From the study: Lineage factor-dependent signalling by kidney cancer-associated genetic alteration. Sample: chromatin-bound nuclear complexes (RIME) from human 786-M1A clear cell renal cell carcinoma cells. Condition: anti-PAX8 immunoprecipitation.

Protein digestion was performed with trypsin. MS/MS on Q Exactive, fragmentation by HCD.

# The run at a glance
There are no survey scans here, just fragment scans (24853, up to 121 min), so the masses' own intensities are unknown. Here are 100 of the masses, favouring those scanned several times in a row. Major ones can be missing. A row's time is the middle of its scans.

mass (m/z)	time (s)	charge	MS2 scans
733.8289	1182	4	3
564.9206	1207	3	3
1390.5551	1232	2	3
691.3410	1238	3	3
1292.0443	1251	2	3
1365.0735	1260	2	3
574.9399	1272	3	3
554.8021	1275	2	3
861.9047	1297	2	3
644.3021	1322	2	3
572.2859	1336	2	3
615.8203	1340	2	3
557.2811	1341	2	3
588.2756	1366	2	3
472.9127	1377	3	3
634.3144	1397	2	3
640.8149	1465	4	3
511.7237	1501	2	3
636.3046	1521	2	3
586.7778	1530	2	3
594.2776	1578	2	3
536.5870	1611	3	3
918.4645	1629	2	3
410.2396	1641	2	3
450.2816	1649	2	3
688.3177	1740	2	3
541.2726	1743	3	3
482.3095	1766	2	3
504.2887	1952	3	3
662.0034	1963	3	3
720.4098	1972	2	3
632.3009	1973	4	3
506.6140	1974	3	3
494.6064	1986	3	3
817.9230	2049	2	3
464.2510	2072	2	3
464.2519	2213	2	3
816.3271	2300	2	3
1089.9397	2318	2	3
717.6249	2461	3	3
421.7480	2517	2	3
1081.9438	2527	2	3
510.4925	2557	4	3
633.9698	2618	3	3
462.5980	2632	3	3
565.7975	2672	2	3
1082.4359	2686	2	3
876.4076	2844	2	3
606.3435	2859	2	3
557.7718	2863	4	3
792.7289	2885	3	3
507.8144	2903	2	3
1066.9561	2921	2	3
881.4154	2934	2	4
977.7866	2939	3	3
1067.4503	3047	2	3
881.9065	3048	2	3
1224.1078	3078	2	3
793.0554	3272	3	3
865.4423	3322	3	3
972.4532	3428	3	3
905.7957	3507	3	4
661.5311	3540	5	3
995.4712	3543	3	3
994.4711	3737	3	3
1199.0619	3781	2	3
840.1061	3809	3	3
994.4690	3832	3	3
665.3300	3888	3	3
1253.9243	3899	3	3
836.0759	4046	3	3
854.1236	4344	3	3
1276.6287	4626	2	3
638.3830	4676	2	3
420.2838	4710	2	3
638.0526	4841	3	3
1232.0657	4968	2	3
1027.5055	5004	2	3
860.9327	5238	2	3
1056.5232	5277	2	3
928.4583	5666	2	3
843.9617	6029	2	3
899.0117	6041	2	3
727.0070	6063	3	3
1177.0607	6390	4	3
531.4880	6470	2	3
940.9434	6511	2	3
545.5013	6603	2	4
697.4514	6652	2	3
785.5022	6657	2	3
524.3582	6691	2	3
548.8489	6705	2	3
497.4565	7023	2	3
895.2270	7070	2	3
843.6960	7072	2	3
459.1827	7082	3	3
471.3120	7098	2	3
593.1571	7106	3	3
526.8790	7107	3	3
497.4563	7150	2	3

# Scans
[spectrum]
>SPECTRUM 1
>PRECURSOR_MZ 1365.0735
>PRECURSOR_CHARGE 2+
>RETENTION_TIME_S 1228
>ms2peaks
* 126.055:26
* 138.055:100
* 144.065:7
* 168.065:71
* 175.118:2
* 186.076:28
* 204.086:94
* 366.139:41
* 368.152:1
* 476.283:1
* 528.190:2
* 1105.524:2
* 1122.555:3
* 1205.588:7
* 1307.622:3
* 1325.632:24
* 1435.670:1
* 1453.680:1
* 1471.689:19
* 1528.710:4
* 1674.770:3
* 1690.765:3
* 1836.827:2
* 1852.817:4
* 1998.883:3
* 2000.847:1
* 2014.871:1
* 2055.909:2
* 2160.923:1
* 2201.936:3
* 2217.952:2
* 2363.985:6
Ranked matches: {"EQQFN(+1606.59)STIR": 0.90}
Peaks accounted for: 138.055 is oxonium HexNAc fragment, 144.065 is oxonium HexNAc fragment, 168.065 is oxonium HexNAc-2H2O, 175.118 is y1, 186.076 is oxonium HexNAc-H2O, 204.086 is oxonium HexNAc, 366.139 is oxonium HexHexNAc, 368.152 is b3-H2O, 476.283 is y4, 528.190 is oxonium Hex2HexNAc, 1122.555 is Y0, 1325.632 is Y1, 1471.689 is Y1+Fuc, 1528.710 is Y2, 1674.770 is Y2+Fuc, 1690.765 is Y3, 1852.817 is Y4, 2014.871 is Y5

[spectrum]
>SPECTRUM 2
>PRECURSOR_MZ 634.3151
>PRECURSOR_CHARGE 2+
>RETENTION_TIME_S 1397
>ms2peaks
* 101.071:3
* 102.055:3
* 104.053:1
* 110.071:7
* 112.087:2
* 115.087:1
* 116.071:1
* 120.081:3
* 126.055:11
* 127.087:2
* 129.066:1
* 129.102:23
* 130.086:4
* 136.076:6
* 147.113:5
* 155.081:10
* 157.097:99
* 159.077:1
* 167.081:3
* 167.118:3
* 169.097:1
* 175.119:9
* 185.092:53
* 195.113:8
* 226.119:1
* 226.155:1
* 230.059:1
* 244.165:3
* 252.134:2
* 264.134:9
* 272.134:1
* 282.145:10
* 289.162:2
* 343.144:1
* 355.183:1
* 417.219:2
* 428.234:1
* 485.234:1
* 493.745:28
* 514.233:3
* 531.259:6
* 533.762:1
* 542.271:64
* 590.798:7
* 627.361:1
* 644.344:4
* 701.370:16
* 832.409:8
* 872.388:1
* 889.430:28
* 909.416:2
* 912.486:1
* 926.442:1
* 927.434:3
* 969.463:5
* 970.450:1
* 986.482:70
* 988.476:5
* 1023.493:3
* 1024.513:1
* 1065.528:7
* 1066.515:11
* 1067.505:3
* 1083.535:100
Ranked matches: {"SPPPGMGLNQNR": 0.99}
From: Splicing factor, proline- and glutamine-rich (SFPQ, P23246)
Peaks accounted for: 101.071 is immonium Q, 104.053 is immonium M, 112.087 is immonium R-NH3, 127.087 is int. PG-CO, 155.081 is int. PG, 157.097 is a2, 167.081 is b2-H2O, 167.118 is int. PP-CO, 175.119 is y1, 185.092 is b2, 195.113 is int. PP, 252.134 is int. PPG, 264.134 is b3-H2O, 272.134 is y2-NH3, 282.145 is b3, 289.162 is y2, 343.144 is int. PGMG, 417.219 is y3, 485.234 is y9-NH3++, 493.745 is y9++, 514.233 is y4-NH3, 531.259 is y4, 533.762 is y10-NH3++, 542.271 is y10++, 590.798 is y11++, 644.344 is y5, 701.370 is y6, 832.409 is y7, 889.430 is y8, 969.463 is y9-NH3, 986.482 is y9, 1066.515 is y10-NH3, 1083.535 is y10

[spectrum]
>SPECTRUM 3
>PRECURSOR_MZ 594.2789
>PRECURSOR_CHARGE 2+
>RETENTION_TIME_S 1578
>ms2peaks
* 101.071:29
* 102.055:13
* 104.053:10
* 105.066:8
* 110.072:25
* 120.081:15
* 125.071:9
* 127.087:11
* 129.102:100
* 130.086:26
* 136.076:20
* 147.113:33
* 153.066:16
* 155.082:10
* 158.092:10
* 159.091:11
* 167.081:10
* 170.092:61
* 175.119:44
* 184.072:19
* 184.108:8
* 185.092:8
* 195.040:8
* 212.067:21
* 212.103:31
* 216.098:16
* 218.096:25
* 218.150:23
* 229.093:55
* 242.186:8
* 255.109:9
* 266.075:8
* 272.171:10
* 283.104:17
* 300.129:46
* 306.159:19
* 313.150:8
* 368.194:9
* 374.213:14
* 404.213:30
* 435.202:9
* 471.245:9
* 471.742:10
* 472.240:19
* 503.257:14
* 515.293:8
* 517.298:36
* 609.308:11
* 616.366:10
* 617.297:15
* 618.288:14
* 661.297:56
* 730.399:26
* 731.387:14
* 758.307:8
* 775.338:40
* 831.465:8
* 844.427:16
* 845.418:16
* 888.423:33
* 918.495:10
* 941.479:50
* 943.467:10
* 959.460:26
Ranked matches: {"NNALNPEEMR": 0.99}
From: Importin subunit alpha-7 (KPNA6, O60684)
Peaks accounted for: 102.055 is immonium E, 104.053 is immonium M, 158.092 is y1-NH3, 175.119 is y1, 212.067 is b2-NH3, 229.093 is b2, 283.104 is b3-NH3, 300.129 is b3, 306.159 is y2, 435.202 is y3, 661.297 is y5, 758.307 is y6-NH3, 775.338 is y6, 888.423 is y7, 959.460 is y8

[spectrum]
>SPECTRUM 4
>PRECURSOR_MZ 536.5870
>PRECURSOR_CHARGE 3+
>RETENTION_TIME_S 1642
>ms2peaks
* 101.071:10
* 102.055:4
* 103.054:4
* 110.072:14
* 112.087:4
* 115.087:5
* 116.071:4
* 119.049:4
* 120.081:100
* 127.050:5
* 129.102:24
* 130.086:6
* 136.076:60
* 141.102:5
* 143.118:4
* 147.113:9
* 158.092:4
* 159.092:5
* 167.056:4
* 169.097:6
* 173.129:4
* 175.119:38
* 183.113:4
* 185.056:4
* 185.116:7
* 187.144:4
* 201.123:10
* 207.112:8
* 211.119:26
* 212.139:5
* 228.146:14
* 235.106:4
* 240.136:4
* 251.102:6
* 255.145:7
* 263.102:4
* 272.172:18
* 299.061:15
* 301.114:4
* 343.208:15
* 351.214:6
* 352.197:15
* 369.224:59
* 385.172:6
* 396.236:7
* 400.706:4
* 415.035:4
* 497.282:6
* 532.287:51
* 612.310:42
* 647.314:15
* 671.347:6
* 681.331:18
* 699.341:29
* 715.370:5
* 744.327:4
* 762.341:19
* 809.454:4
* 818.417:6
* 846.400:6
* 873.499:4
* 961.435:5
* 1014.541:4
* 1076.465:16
Ranked matches: {"ARPATDSFDDYPPR": 0.99}
From: Eukaryotic translation initiation factor 4B (EIF4B, P23588)
Peaks accounted for: 112.087 is immonium R-NH3, 120.081 is immonium F, 136.076 is immonium Y, 141.102 is int. PA-CO, 158.092 is y1-NH3, 169.097 is int. PA, 175.119 is y1, 185.116 is y3++, 207.112 is int. SF-CO, 211.119 is b2-NH3, 228.146 is b2, 235.106 is int. SF, 255.145 is y2-NH3, 263.102 is int. FD, 272.172 is y2, 351.214 is y3-H2O, 352.197 is y3-NH3, 369.224 is y3, 385.172 is int. PATD, 396.236 is b4, 497.282 is b5, 532.287 is y4, 612.310 is b6, 647.314 is y5, 671.347 is a7, 681.331 is b7-H2O, 699.341 is b7, 744.327 is y6-H2O, 762.341 is y6, 961.435 is b9, 1076.465 is b10

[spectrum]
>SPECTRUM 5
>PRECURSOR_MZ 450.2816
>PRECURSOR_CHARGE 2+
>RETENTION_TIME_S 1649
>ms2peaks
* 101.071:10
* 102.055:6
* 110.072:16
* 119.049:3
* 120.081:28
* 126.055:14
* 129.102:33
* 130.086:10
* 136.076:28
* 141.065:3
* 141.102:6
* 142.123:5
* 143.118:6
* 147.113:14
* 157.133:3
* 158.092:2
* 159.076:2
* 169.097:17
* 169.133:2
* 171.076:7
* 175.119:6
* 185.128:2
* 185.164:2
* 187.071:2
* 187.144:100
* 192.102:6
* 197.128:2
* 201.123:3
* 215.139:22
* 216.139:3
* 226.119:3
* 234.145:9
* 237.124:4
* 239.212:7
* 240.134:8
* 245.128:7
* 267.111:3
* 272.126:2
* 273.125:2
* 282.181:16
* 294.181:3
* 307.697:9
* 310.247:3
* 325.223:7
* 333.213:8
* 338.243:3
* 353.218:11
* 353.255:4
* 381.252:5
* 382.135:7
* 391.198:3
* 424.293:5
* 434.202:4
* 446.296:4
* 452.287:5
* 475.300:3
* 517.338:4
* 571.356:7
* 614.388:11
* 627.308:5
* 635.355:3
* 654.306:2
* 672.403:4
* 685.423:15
Ranked matches: {"TIAPALVSK": 0.99}
From: Alpha-enolase (ENO1, P06733)
Peaks accounted for: 129.102 is y1-H2O, 130.086 is y1-NH3, 147.113 is y1, 187.144 is a2, 197.128 is b2-H2O, 215.139 is b2, 234.145 is y2, 240.134 is int. APA, 282.181 is int. IAP, 307.697 is y6++, 333.213 is y3, 353.218 is int. IAPA, 381.252 is int. PALV, 446.296 is y4, 517.338 is y5, 614.388 is y6, 685.423 is y7

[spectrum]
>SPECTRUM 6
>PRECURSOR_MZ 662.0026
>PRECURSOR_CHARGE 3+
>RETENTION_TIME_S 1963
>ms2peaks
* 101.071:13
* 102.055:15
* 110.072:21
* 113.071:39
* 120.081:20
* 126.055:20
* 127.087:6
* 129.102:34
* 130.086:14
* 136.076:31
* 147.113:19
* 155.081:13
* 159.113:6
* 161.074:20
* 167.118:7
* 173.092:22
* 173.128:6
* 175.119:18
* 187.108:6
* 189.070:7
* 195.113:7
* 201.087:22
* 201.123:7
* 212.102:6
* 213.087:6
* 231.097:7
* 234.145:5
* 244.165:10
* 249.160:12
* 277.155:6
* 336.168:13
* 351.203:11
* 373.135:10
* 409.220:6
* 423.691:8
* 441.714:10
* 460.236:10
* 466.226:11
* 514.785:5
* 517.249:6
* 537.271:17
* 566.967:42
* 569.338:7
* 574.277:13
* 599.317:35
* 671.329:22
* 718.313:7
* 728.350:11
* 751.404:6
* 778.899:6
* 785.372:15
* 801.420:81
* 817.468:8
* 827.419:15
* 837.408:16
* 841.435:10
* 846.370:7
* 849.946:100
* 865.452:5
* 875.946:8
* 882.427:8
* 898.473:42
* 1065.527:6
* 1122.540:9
Ranked matches: {"GMPPPLR(+28.03)GGPGGPGGPGGPMGR": 0.80, "other": 0.20}
From: RNA-binding protein EWS (EWSR1, Q01844), if the peptide is right
Peaks accounted for: 161.074 is a2, 175.119 is y1, 189.070 is b2, 212.102 is int. GGP, 336.168 is y7++, 409.220 is b8-NH3++, 441.714 is y10++, 460.236 is y4, 566.967 is y19+++, 574.277 is y6, 599.317 is y20+++, 671.329 is y7, 728.350 is y8, 785.372 is y9, 801.420 is y18++, 841.435 is y19-NH3++, 849.946 is y19++, 882.427 is y10, 898.473 is y20++

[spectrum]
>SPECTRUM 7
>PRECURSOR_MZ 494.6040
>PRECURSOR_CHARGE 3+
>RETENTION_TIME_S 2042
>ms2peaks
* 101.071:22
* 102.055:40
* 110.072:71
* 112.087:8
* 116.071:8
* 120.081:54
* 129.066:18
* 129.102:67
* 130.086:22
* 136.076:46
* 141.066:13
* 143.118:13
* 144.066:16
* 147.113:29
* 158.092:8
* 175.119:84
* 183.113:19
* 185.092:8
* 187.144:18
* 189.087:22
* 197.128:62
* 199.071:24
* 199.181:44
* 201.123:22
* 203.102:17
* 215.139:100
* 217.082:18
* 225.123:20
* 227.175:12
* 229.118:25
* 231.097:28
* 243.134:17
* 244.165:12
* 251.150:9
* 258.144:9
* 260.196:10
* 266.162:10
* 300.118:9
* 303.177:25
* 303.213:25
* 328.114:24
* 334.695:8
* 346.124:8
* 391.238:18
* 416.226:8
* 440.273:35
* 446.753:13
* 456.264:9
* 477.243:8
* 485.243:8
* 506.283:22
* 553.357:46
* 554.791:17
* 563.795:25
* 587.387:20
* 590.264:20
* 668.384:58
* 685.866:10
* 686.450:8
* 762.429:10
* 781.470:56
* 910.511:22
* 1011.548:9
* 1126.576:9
Ranked matches: {"ELLDTELDLHKR": 0.99}
From: RNA-binding protein 27 (RBM27, Q9P2N5)
Peaks accounted for: 102.055 is a1, 110.072 is immonium H, 112.087 is immonium R-NH3, 158.092 is y1-NH3, 175.119 is y1, 189.087 is int. DT-CO, 199.071 is int. DT-H2O, 199.181 is int. LL-CO, 201.123 is int. LD-CO, 203.102 is int. TE-CO, 215.139 is a2, 217.082 is int. DT, 225.123 is b2-H2O, 227.175 is int. LL, 229.118 is int. LD, 231.097 is int. TE, 243.134 is b2, 251.150 is int. LH, 266.162 is int. HK, 303.213 is y2, 328.114 is int. DTE-H2O, 334.695 is y5++, 346.124 is int. DTE, 391.238 is y6++, 440.273 is y3, 446.753 is y7-H2O++, 506.283 is y8++, 553.357 is y4, 554.791 is y9-H2O++, 563.795 is y9++, 668.384 is y5, 781.470 is y6, 910.511 is y7, 1126.576 is y9

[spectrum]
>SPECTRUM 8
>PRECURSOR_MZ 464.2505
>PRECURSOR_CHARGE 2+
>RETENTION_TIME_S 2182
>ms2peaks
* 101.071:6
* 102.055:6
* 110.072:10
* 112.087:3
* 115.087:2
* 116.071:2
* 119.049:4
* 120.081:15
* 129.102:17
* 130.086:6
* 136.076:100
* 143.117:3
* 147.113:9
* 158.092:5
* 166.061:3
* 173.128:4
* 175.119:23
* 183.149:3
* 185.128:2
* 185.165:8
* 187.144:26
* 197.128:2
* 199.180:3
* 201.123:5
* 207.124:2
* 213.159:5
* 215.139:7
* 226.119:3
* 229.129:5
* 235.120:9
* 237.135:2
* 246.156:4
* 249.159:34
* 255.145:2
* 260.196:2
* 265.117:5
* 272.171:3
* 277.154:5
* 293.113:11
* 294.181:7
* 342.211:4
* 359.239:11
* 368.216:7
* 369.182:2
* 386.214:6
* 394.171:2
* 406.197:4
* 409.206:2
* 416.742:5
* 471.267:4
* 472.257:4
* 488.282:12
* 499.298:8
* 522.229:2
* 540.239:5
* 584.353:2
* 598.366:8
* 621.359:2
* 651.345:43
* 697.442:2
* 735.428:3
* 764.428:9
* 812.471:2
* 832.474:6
Ranked matches: {"YLYEIAR": 0.99}
From: Albumin (ALB, P02769, Bos taurus), a common contaminant
Peaks accounted for: 102.055 is immonium E, 112.087 is immonium R-NH3, 136.076 is immonium Y, 158.092 is y1-NH3, 175.119 is y1, 185.128 is int. IA, 229.129 is y2-NH3, 246.156 is y2, 249.159 is a2, 265.117 is int. YE-CO, 277.154 is b2, 293.113 is int. YE, 342.211 is y3-NH3, 359.239 is y3, 406.197 is int. LYE, 488.282 is y4, 651.345 is y5, 764.428 is y6

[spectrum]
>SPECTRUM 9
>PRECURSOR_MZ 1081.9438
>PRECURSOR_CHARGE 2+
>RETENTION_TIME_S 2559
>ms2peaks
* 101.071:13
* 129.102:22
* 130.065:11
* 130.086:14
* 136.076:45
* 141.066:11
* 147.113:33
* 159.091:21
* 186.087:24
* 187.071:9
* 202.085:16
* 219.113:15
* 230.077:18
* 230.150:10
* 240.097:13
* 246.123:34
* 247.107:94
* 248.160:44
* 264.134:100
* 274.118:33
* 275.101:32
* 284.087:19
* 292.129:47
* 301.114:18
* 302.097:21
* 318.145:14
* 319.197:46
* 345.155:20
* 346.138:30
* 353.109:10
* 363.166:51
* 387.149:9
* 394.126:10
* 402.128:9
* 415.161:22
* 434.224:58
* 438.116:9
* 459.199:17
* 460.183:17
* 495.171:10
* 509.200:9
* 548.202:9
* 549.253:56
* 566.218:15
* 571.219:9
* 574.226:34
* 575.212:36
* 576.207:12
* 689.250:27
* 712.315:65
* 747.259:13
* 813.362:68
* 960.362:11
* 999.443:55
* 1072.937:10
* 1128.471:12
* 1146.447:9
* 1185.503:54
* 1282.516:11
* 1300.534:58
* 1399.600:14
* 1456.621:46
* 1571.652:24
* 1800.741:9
Ranked matches: {"QYANDN(+0.98)GVDGEWTYDDATK": 0.99}
From: Immunoglobulin G-binding protein G (spg, P06654, Streptococcus sp.), a common contaminant
Peaks accounted for: 101.071 is a1, 129.102 is y1-H2O, 130.086 is y1-NH3, 136.076 is immonium Y, 147.113 is y1, 159.091 is immonium W, 186.087 is int. AN, 187.071 is int. GE, 230.077 is int. ND, 230.150 is y2-H2O, 248.160 is y2, 264.134 is a2, 274.118 is b2-H2O, 275.101 is b2-NH3, 284.087 is int. DGE-H2O, 292.129 is b2, 301.114 is int. AND, 302.097 is int. DGE, 319.197 is y3, 345.155 is b3-H2O, 346.138 is b3-NH3, 363.166 is b3, 387.149 is int. DN(+0.98)GV, 394.126 is int. YDD, 402.128 is int. NDN(+0.98)G, 434.224 is y4, 459.199 is b4-H2O, 460.183 is b4-NH3, 495.171 is int. TYDD, 549.253 is y5, 574.226 is b5-H2O, 575.212 is b5-NH3, 689.250 is b6-H2O, 712.315 is y6, 747.259 is b7-NH3, 813.362 is y7, 960.362 is b9-H2O, 999.443 is y8, 1072.937 is precursor-H2O++, 1185.503 is y10, 1282.516 is y11-H2O, 1300.534 is y11, 1399.600 is y12, 1456.621 is y13, 1571.652 is y14

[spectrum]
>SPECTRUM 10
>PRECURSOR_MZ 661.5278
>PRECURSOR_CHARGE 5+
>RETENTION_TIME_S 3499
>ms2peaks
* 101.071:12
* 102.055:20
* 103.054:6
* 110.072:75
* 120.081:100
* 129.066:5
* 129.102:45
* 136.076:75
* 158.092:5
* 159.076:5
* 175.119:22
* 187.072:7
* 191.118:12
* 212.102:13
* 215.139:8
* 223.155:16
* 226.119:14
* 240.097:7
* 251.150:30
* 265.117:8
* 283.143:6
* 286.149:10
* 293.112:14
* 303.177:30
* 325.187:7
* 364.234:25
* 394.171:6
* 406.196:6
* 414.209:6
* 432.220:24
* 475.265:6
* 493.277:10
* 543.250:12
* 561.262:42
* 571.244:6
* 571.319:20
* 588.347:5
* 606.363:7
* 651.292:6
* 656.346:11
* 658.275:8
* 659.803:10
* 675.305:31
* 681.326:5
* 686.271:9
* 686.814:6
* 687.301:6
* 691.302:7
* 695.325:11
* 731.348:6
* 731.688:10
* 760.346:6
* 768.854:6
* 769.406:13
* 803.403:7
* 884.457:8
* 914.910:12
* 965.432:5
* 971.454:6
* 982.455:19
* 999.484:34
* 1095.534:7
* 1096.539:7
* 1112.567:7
Ranked matches: {"ADNKFN(+0.98)KEQQNAFYEILHLPNLNEEQR": 0.50, "ADN(+0.98)KFNKEQQNAFYEILHLPNLNEEQR": 0.45, "ADNKFNKEQQN(+0.98)AFYEILHLPNLNEEQR": 0.05}
From: Immunoglobulin G-binding protein A (spa, P38507, Staphylococcus aureus), a common contaminant
Peaks accounted for (top candidate): 101.071 is immonium Q, 102.055 is immonium E, 110.072 is immonium H, 120.081 is immonium F, 136.076 is immonium Y, 158.092 is y1-NH3, 159.076 is a2, 175.119 is y1, 187.072 is b2, 212.102 is int. PN, 223.155 is int. LH-CO, 251.150 is int. LH, 265.117 is int. YE-CO, 286.149 is y2-NH3, 293.112 is int. YE, 303.177 is y2, 325.187 is int. LPN, 364.234 is int. ILH, 406.196 is int. YEI, 414.209 is y3-H2O, 432.220 is y3, 493.277 is int. EILH, 543.250 is y4-H2O, 561.262 is y4, 651.292 is b11-NH3++, 658.275 is y5-NH3, 659.803 is b11++, 675.305 is y5, 686.814 is b12-NH3++, 691.302 is b6, 695.325 is b12++, 731.348 is b18+++, 731.688 is b18+++ isotope, 760.346 is b13-NH3++, 768.854 is b13++, 884.457 is y14++, 914.910 is b15++, 971.454 is b16++, 982.455 is y8-NH3, 999.484 is y8, 1095.534 is y9-NH3, 1096.539 is y9-NH3 isotope, 1112.567 is y9

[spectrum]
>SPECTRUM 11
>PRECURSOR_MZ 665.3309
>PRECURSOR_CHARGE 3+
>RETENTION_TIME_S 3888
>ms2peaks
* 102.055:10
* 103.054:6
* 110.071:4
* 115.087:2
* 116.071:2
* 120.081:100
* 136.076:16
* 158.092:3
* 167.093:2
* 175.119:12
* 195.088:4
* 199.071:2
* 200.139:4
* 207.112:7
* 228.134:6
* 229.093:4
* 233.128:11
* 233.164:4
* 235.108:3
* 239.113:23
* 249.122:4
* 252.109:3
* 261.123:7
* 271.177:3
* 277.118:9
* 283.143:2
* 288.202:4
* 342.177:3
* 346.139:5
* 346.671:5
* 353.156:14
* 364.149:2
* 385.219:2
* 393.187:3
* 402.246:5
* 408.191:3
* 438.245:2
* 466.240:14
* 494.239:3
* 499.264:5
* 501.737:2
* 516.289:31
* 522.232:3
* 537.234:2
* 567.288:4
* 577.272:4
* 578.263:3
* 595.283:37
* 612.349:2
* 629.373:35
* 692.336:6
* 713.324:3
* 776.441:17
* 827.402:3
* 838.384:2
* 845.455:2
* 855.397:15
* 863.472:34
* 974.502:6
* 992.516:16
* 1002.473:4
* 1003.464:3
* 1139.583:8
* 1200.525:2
Ranked matches: {"THNLEPYFESFINNLR": 0.99}
From: Keratin, type II cytoskeletal 1 (KRT1, P04264) (or a close relative), a common contaminant
Peaks accounted for: 102.055 is immonium E, 110.071 is immonium H, 120.081 is immonium F, 136.076 is immonium Y, 158.092 is y1-NH3, 175.119 is y1, 200.139 is int. NL-CO, 207.112 is int. SF-CO, 228.134 is int. NL, 229.093 is int. NN, 233.128 is int. PY-CO, 235.108 is int. SF, 239.113 is b2, 249.122 is int. FE-CO, 252.109 is int. HN, 261.123 is int. PY, 271.177 is y2-NH3, 277.118 is int. FE, 288.202 is y2, 342.177 is int. INN, 346.139 is int. FES-H2O, 346.671 is b6++, 353.156 is b3, 364.149 is int. FES, 385.219 is y3-NH3, 402.246 is y3, 408.191 is int. PYF, 438.245 is a4, 466.240 is b4, 494.239 is int. HNLE, 499.264 is y4-NH3, 501.737 is b8++, 516.289 is y4, 537.234 is int. EPYF, 567.288 is a5, 577.272 is b5-H2O, 595.283 is b5, 612.349 is y5-NH3, 629.373 is y5, 692.336 is b6, 776.441 is y6, 827.402 is a7, 845.455 is y7-H2O, 855.397 is b7, 863.472 is y7, 974.502 is y8-H2O, 992.516 is y8, 1002.473 is b8, 1139.583 is y9, 1200.525 is b10-H2O

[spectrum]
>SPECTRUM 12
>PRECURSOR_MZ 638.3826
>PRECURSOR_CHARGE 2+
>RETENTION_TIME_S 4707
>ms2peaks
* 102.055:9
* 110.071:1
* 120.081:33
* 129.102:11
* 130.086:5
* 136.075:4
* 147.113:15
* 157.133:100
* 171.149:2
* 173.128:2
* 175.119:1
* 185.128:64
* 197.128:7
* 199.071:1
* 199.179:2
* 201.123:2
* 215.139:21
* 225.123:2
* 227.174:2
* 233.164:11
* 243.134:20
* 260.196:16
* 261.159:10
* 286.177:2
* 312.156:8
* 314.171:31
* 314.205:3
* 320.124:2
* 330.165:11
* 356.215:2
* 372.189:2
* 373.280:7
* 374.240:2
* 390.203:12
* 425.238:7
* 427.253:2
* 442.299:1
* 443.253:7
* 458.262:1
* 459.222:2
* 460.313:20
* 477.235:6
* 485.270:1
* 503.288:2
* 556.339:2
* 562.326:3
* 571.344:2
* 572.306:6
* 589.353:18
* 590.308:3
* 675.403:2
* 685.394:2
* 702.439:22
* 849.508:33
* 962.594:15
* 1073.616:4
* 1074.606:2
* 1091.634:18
Ranked matches: {"ALELFLESLLK": 0.99}
From: Dr1-associated corepressor (DRAP1, Q14919)
Peaks accounted for: 102.055 is immonium E, 120.081 is immonium F, 129.102 is y1-H2O, 130.086 is y1-NH3, 147.113 is y1, 157.133 is a2, 173.128 is int. SL-CO, 185.128 is b2, 199.179 is int. LL-CO, 201.123 is int. SL, 215.139 is int. LE-CO, 225.123 is int. LE-H2O, 227.174 is int. LL, 233.164 is int. LF-CO, 243.134 is int. LE, 260.196 is y2, 261.159 is int. LF, 286.177 is a3, 312.156 is int. LES-H2O, 314.171 is b3, 314.205 is int. SLL, 330.165 is int. LES, 356.215 is int. LEL, 372.189 is int. ELF-H2O, 373.280 is y3, 374.240 is int. LFL, 390.203 is int. ELF, 427.253 is b4, 442.299 is y4-H2O, 460.313 is y4, 477.235 is int. FLES, 503.288 is int. LELF, 571.344 is y5-H2O, 589.353 is y5, 702.439 is y6, 849.508 is y7, 962.594 is y8, 1073.616 is y9-H2O, 1074.606 is y9-NH3, 1091.634 is y9

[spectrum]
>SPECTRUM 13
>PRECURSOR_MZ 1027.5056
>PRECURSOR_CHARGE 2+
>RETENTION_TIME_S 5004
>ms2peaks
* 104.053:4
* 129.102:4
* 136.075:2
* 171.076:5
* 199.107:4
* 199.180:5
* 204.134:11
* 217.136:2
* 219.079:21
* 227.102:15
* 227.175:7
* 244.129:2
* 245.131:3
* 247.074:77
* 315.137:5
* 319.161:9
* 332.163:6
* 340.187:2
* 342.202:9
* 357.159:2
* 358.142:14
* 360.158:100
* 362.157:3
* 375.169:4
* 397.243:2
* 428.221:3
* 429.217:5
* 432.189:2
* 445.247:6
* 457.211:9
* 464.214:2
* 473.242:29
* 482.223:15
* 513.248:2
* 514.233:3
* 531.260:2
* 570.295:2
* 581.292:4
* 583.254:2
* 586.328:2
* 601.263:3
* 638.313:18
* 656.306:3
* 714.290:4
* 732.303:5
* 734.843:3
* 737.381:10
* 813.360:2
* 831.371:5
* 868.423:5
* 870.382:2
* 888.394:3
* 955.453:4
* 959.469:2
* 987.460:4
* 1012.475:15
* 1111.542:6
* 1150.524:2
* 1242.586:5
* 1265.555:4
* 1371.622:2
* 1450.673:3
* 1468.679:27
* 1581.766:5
Ranked matches: {"DMIILPEMVGSMVGVYN(+0.98)GK": 0.99}
From: Small ribosomal subunit protein uS19 (RPS15, P62841)
Peaks accounted for: 104.053 is immonium M, 129.102 is y1-H2O, 136.075 is immonium Y, 199.107 is int. PE-CO, 199.180 is int. II-CO, 204.134 is y2, 217.136 is int. MI-CO, 219.079 is a2, 227.102 is int. PE, 227.175 is int. II, 244.129 is int. VGS, 245.131 is int. MI, 247.074 is b2, 319.161 is y3, 332.163 is a3, 340.187 is int. LPE, 358.142 is int. PEM, 360.158 is b3, 375.169 is int. MVGS, 445.247 is a4, 457.211 is int. PEMV, 464.214 is y4-H2O, 473.242 is b4, 482.223 is y4, 514.233 is int. PEMVG, 581.292 is y5, 586.328 is b5, 601.263 is int. PEMVGS, 638.313 is y6, 734.843 is y14++, 737.381 is y7, 868.423 is y8, 955.453 is y9, 1012.475 is y10, 1111.542 is y11, 1242.586 is y12, 1371.622 is y13, 1450.673 is y14-H2O, 1468.679 is y14, 1581.766 is y15

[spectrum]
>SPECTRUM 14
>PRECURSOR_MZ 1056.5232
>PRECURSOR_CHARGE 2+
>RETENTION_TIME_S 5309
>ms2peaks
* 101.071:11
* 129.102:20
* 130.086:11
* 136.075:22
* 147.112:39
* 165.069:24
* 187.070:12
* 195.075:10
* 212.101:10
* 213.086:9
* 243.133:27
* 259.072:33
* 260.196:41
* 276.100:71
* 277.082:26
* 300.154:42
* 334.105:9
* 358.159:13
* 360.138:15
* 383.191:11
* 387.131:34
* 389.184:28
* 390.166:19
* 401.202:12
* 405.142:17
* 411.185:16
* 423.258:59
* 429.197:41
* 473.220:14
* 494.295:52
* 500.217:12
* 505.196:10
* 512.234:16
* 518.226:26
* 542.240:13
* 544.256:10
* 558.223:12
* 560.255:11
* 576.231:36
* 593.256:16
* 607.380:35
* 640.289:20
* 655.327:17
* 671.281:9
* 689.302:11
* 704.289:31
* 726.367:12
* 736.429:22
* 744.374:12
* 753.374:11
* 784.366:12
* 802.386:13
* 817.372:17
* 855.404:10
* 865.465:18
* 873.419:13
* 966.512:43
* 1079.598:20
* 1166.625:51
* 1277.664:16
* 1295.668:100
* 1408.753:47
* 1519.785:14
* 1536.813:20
Ranked matches: {"ADLEM(+15.99)QIESLTEELAYLK": 0.99}
From: Keratin, type I cytoskeletal 10 (KRT10, P13645) (or a close relative), a common contaminant
Peaks accounted for: 101.071 is immonium Q, 129.102 is y1-H2O, 130.086 is y1-NH3, 136.075 is immonium Y, 147.112 is y1, 187.070 is b2, 243.133 is int. LE, 259.072 is int. EM(+15.99)-H2O, 260.196 is y2, 276.100 is int. M(+15.99)Q, 277.082 is int. EM(+15.99), 300.154 is b3, 358.159 is int. DLE, 360.138 is int. TEE, 387.131 is int. EM(+15.99)Q-H2O, 389.184 is int. M(+15.99)QI, 390.166 is int. LEM(+15.99), 401.202 is a4, 405.142 is int. EM(+15.99)Q, 411.185 is b4-H2O, 423.258 is y3, 429.197 is b4, 473.220 is int. LTEE, 494.295 is y4, 505.196 is int. DLEM(+15.99), 512.234 is b5-CH4SO, 518.226 is int. LEM(+15.99)Q, 558.223 is b5-H2O, 576.231 is b5, 607.380 is y5, 640.289 is b6-CH4SO, 704.289 is b6, 753.374 is b7-CH4SO, 817.372 is b7, 865.465 is y7, 966.512 is y8, 1079.598 is y9, 1166.625 is y10, 1277.664 is y11-H2O, 1295.668 is y11, 1408.753 is y12, 1519.785 is y13-NH3, 1536.813 is y13

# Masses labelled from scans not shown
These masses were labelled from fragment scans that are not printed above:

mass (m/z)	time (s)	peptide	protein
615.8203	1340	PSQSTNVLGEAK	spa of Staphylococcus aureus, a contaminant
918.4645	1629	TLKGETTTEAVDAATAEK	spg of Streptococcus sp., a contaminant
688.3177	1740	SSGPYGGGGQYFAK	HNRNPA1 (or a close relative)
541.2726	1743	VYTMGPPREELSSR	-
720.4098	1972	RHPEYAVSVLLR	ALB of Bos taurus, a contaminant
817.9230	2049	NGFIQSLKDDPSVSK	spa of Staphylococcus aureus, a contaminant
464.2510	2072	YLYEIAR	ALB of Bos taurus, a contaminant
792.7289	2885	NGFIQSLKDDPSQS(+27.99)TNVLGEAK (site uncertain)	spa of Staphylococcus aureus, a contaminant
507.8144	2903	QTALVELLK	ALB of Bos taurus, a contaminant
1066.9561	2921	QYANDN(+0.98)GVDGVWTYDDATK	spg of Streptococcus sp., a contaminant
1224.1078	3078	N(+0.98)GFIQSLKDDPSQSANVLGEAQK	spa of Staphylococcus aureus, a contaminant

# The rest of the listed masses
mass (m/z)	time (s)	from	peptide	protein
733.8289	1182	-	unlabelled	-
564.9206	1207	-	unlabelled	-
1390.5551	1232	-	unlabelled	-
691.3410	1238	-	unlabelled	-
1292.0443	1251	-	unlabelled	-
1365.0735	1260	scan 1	EQQFN(+1606.59)STIR	-
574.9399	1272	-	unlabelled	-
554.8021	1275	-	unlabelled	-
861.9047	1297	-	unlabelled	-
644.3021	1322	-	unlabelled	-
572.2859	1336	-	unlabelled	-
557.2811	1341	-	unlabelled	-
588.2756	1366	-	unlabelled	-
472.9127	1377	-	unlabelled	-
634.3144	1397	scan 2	SPPPGMGLNQNR	SFPQ
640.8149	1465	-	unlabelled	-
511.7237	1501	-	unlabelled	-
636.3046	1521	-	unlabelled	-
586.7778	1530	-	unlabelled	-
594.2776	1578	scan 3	NNALNPEEMR	KPNA6
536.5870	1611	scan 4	ARPATDSFDDYPPR	EIF4B
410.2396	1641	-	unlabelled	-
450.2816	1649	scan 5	TIAPALVSK	ENO1
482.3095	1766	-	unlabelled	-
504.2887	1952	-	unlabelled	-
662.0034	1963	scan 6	GMPPPLR(+28.03)GGPGGPGGPGGPMGR (uncertain)	EWSR1, if the peptide is right
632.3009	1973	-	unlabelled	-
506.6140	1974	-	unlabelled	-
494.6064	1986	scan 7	ELLDTELDLHKR	RBM27
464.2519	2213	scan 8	YLYEIAR	ALB of Bos taurus, a contaminant
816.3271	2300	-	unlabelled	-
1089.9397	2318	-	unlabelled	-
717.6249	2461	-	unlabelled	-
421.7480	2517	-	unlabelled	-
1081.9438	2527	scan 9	QYANDN(+0.98)GVDGEWTYDDATK	spg of Streptococcus sp., a contaminant
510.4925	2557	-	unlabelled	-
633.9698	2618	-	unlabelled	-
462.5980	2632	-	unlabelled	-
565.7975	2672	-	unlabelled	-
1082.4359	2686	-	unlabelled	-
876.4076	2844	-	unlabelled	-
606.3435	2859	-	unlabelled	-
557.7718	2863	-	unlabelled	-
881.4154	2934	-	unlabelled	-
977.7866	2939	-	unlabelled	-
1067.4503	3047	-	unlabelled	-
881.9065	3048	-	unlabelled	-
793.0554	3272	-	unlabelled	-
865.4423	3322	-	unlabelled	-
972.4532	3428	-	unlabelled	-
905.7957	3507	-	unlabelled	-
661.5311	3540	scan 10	ADNKFN(+0.98)KEQQNAFYEILHLPNLNEEQR (site uncertain)	spa of Staphylococcus aureus, a contaminant
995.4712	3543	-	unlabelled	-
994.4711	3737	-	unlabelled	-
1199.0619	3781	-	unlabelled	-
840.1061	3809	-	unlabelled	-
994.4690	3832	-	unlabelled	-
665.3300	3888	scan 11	THNLEPYFESFINNLR	KRT1 (or a close relative), a contaminant
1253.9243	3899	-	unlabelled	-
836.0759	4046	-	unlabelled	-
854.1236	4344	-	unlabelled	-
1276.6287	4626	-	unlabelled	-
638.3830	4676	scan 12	ALELFLESLLK	DRAP1
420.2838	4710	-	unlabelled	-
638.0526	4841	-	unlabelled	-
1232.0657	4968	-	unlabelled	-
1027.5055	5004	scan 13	DMIILPEMVGSMVGVYN(+0.98)GK	RPS15
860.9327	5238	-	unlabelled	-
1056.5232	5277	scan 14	ADLEM(+15.99)QIESLTEELAYLK	KRT10 (or a close relative), a contaminant
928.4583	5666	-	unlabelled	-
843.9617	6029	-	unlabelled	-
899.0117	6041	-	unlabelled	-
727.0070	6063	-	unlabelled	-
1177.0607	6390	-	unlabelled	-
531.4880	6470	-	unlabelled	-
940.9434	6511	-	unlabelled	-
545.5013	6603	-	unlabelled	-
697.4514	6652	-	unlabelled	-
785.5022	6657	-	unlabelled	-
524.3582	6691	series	probably an ethoxylated polymer, one of a series with steps of C2H4O	-
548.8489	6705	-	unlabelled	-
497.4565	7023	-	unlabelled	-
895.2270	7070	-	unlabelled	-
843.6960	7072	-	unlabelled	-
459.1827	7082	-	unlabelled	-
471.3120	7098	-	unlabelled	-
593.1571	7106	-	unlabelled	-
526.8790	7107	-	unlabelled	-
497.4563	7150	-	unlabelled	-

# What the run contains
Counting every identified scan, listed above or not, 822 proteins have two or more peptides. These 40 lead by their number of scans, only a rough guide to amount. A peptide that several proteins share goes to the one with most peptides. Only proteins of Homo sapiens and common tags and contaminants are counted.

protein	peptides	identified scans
Immunoglobulin G-binding protein A (spa, P38507, Staphylococcus aureus), a common contaminant	93	333
Albumin (ALB, P02769, Bos taurus), a common contaminant	42	253
Immunoglobulin G-binding protein G (spg, P06654, Streptococcus sp.), a common contaminant	30	81
Keratin, type II cytoskeletal 1 (KRT1, P04264), a common contaminant	34	74
Alpha-actinin-1 (ACTN1, P12814)	39	60
Vimentin (VIM, P08670)	31	60
Filamin-A (FLNA, P21333)	47	53
Keratin, type I cytoskeletal 9 (KRT9, P35527), a common contaminant	26	53
DNA-dependent protein kinase catalytic subunit (PRKDC, P78527)	46	46
Keratin, type I cytoskeletal 10 (KRT10, P13645), a common contaminant	25	46
Pre-mRNA-processing-splicing factor 8 (PRPF8, Q6P2Q9)	40	43
ATP-dependent RNA helicase A (DHX9, Q08211)	29	38
Keratin, type II cytoskeletal 2 epidermal (KRT2, P35908), a common contaminant	29	37
AT-rich interactive domain-containing protein 1A (ARID1A, O14497)	33	36
Protein strawberry notch homolog 1 (SBNO1, A3KN83)	32	36
Prelamin-A/C (LMNA, P02545)	27	36
Heterogeneous nuclear ribonucleoprotein M (HNRNPM, P52272)	22	34
Acetyl-CoA carboxylase 1 (ACACA, Q13085)	33	33
Filamin-C (FLNC, Q14315)	31	33
Heat shock cognate 71 kDa protein (HSPA8, P11142)	22	32
Pyruvate kinase PKM (PKM, P14618)	21	32
Alpha-actinin-4 (ACTN4, O43707)	26	31
Paired box protein Pax-8 (PAX8, Q06710)	16	31
Myosin-9 (MYH9, P35579)	29	29
U5 small nuclear ribonucleoprotein 200 kDa helicase (SNRNP200, O75643)	27	29
Heterogeneous nuclear ribonucleoprotein A1 (HNRNPA1, P09651)	17	29
Chromodomain-helicase-DNA-binding protein 4 (CHD4, Q14839)	28	28
Heterogeneous nuclear ribonucleoprotein K (HNRNPK, P61978)	19	28
Actin, cytoplasmic 2 (ACTG1, P63261) (or a close relative)	17	28
Bifunctional phosphoribosylaminoimidazole carboxylase/phosphoribosylaminoimidazole succinocarboxamide synthetase (PAICS, P22234)	22	27
SWI/SNF complex subunit SMARCC2 (SMARCC2, Q8TAQ2)	23	26
Electrogenic aspartate/glutamate antiporter SLC25A13, mitochondrial (SLC25A13, Q9UJS0)	23	25
Structural maintenance of chromosomes protein 1A (SMC1A, Q14683)	22	25
Splicing factor, proline- and glutamine-rich (SFPQ, P23246)	19	25
Small ribosomal subunit protein uS19 (RPS15, P62841)	8	25
Polyadenylate-binding protein 1 (PABPC1, P11940)	20	24
Heterogeneous nuclear ribonucleoproteins A2/B1 (HNRNPA2B1, P22626)	15	24
Nucleoprotein TPR (TPR, P12270)	22	23
Tight junction protein 2 (TJP2, Q9UDY2)	22	23
Transcription intermediary factor 1-beta (TRIM28, Q13263)	19	23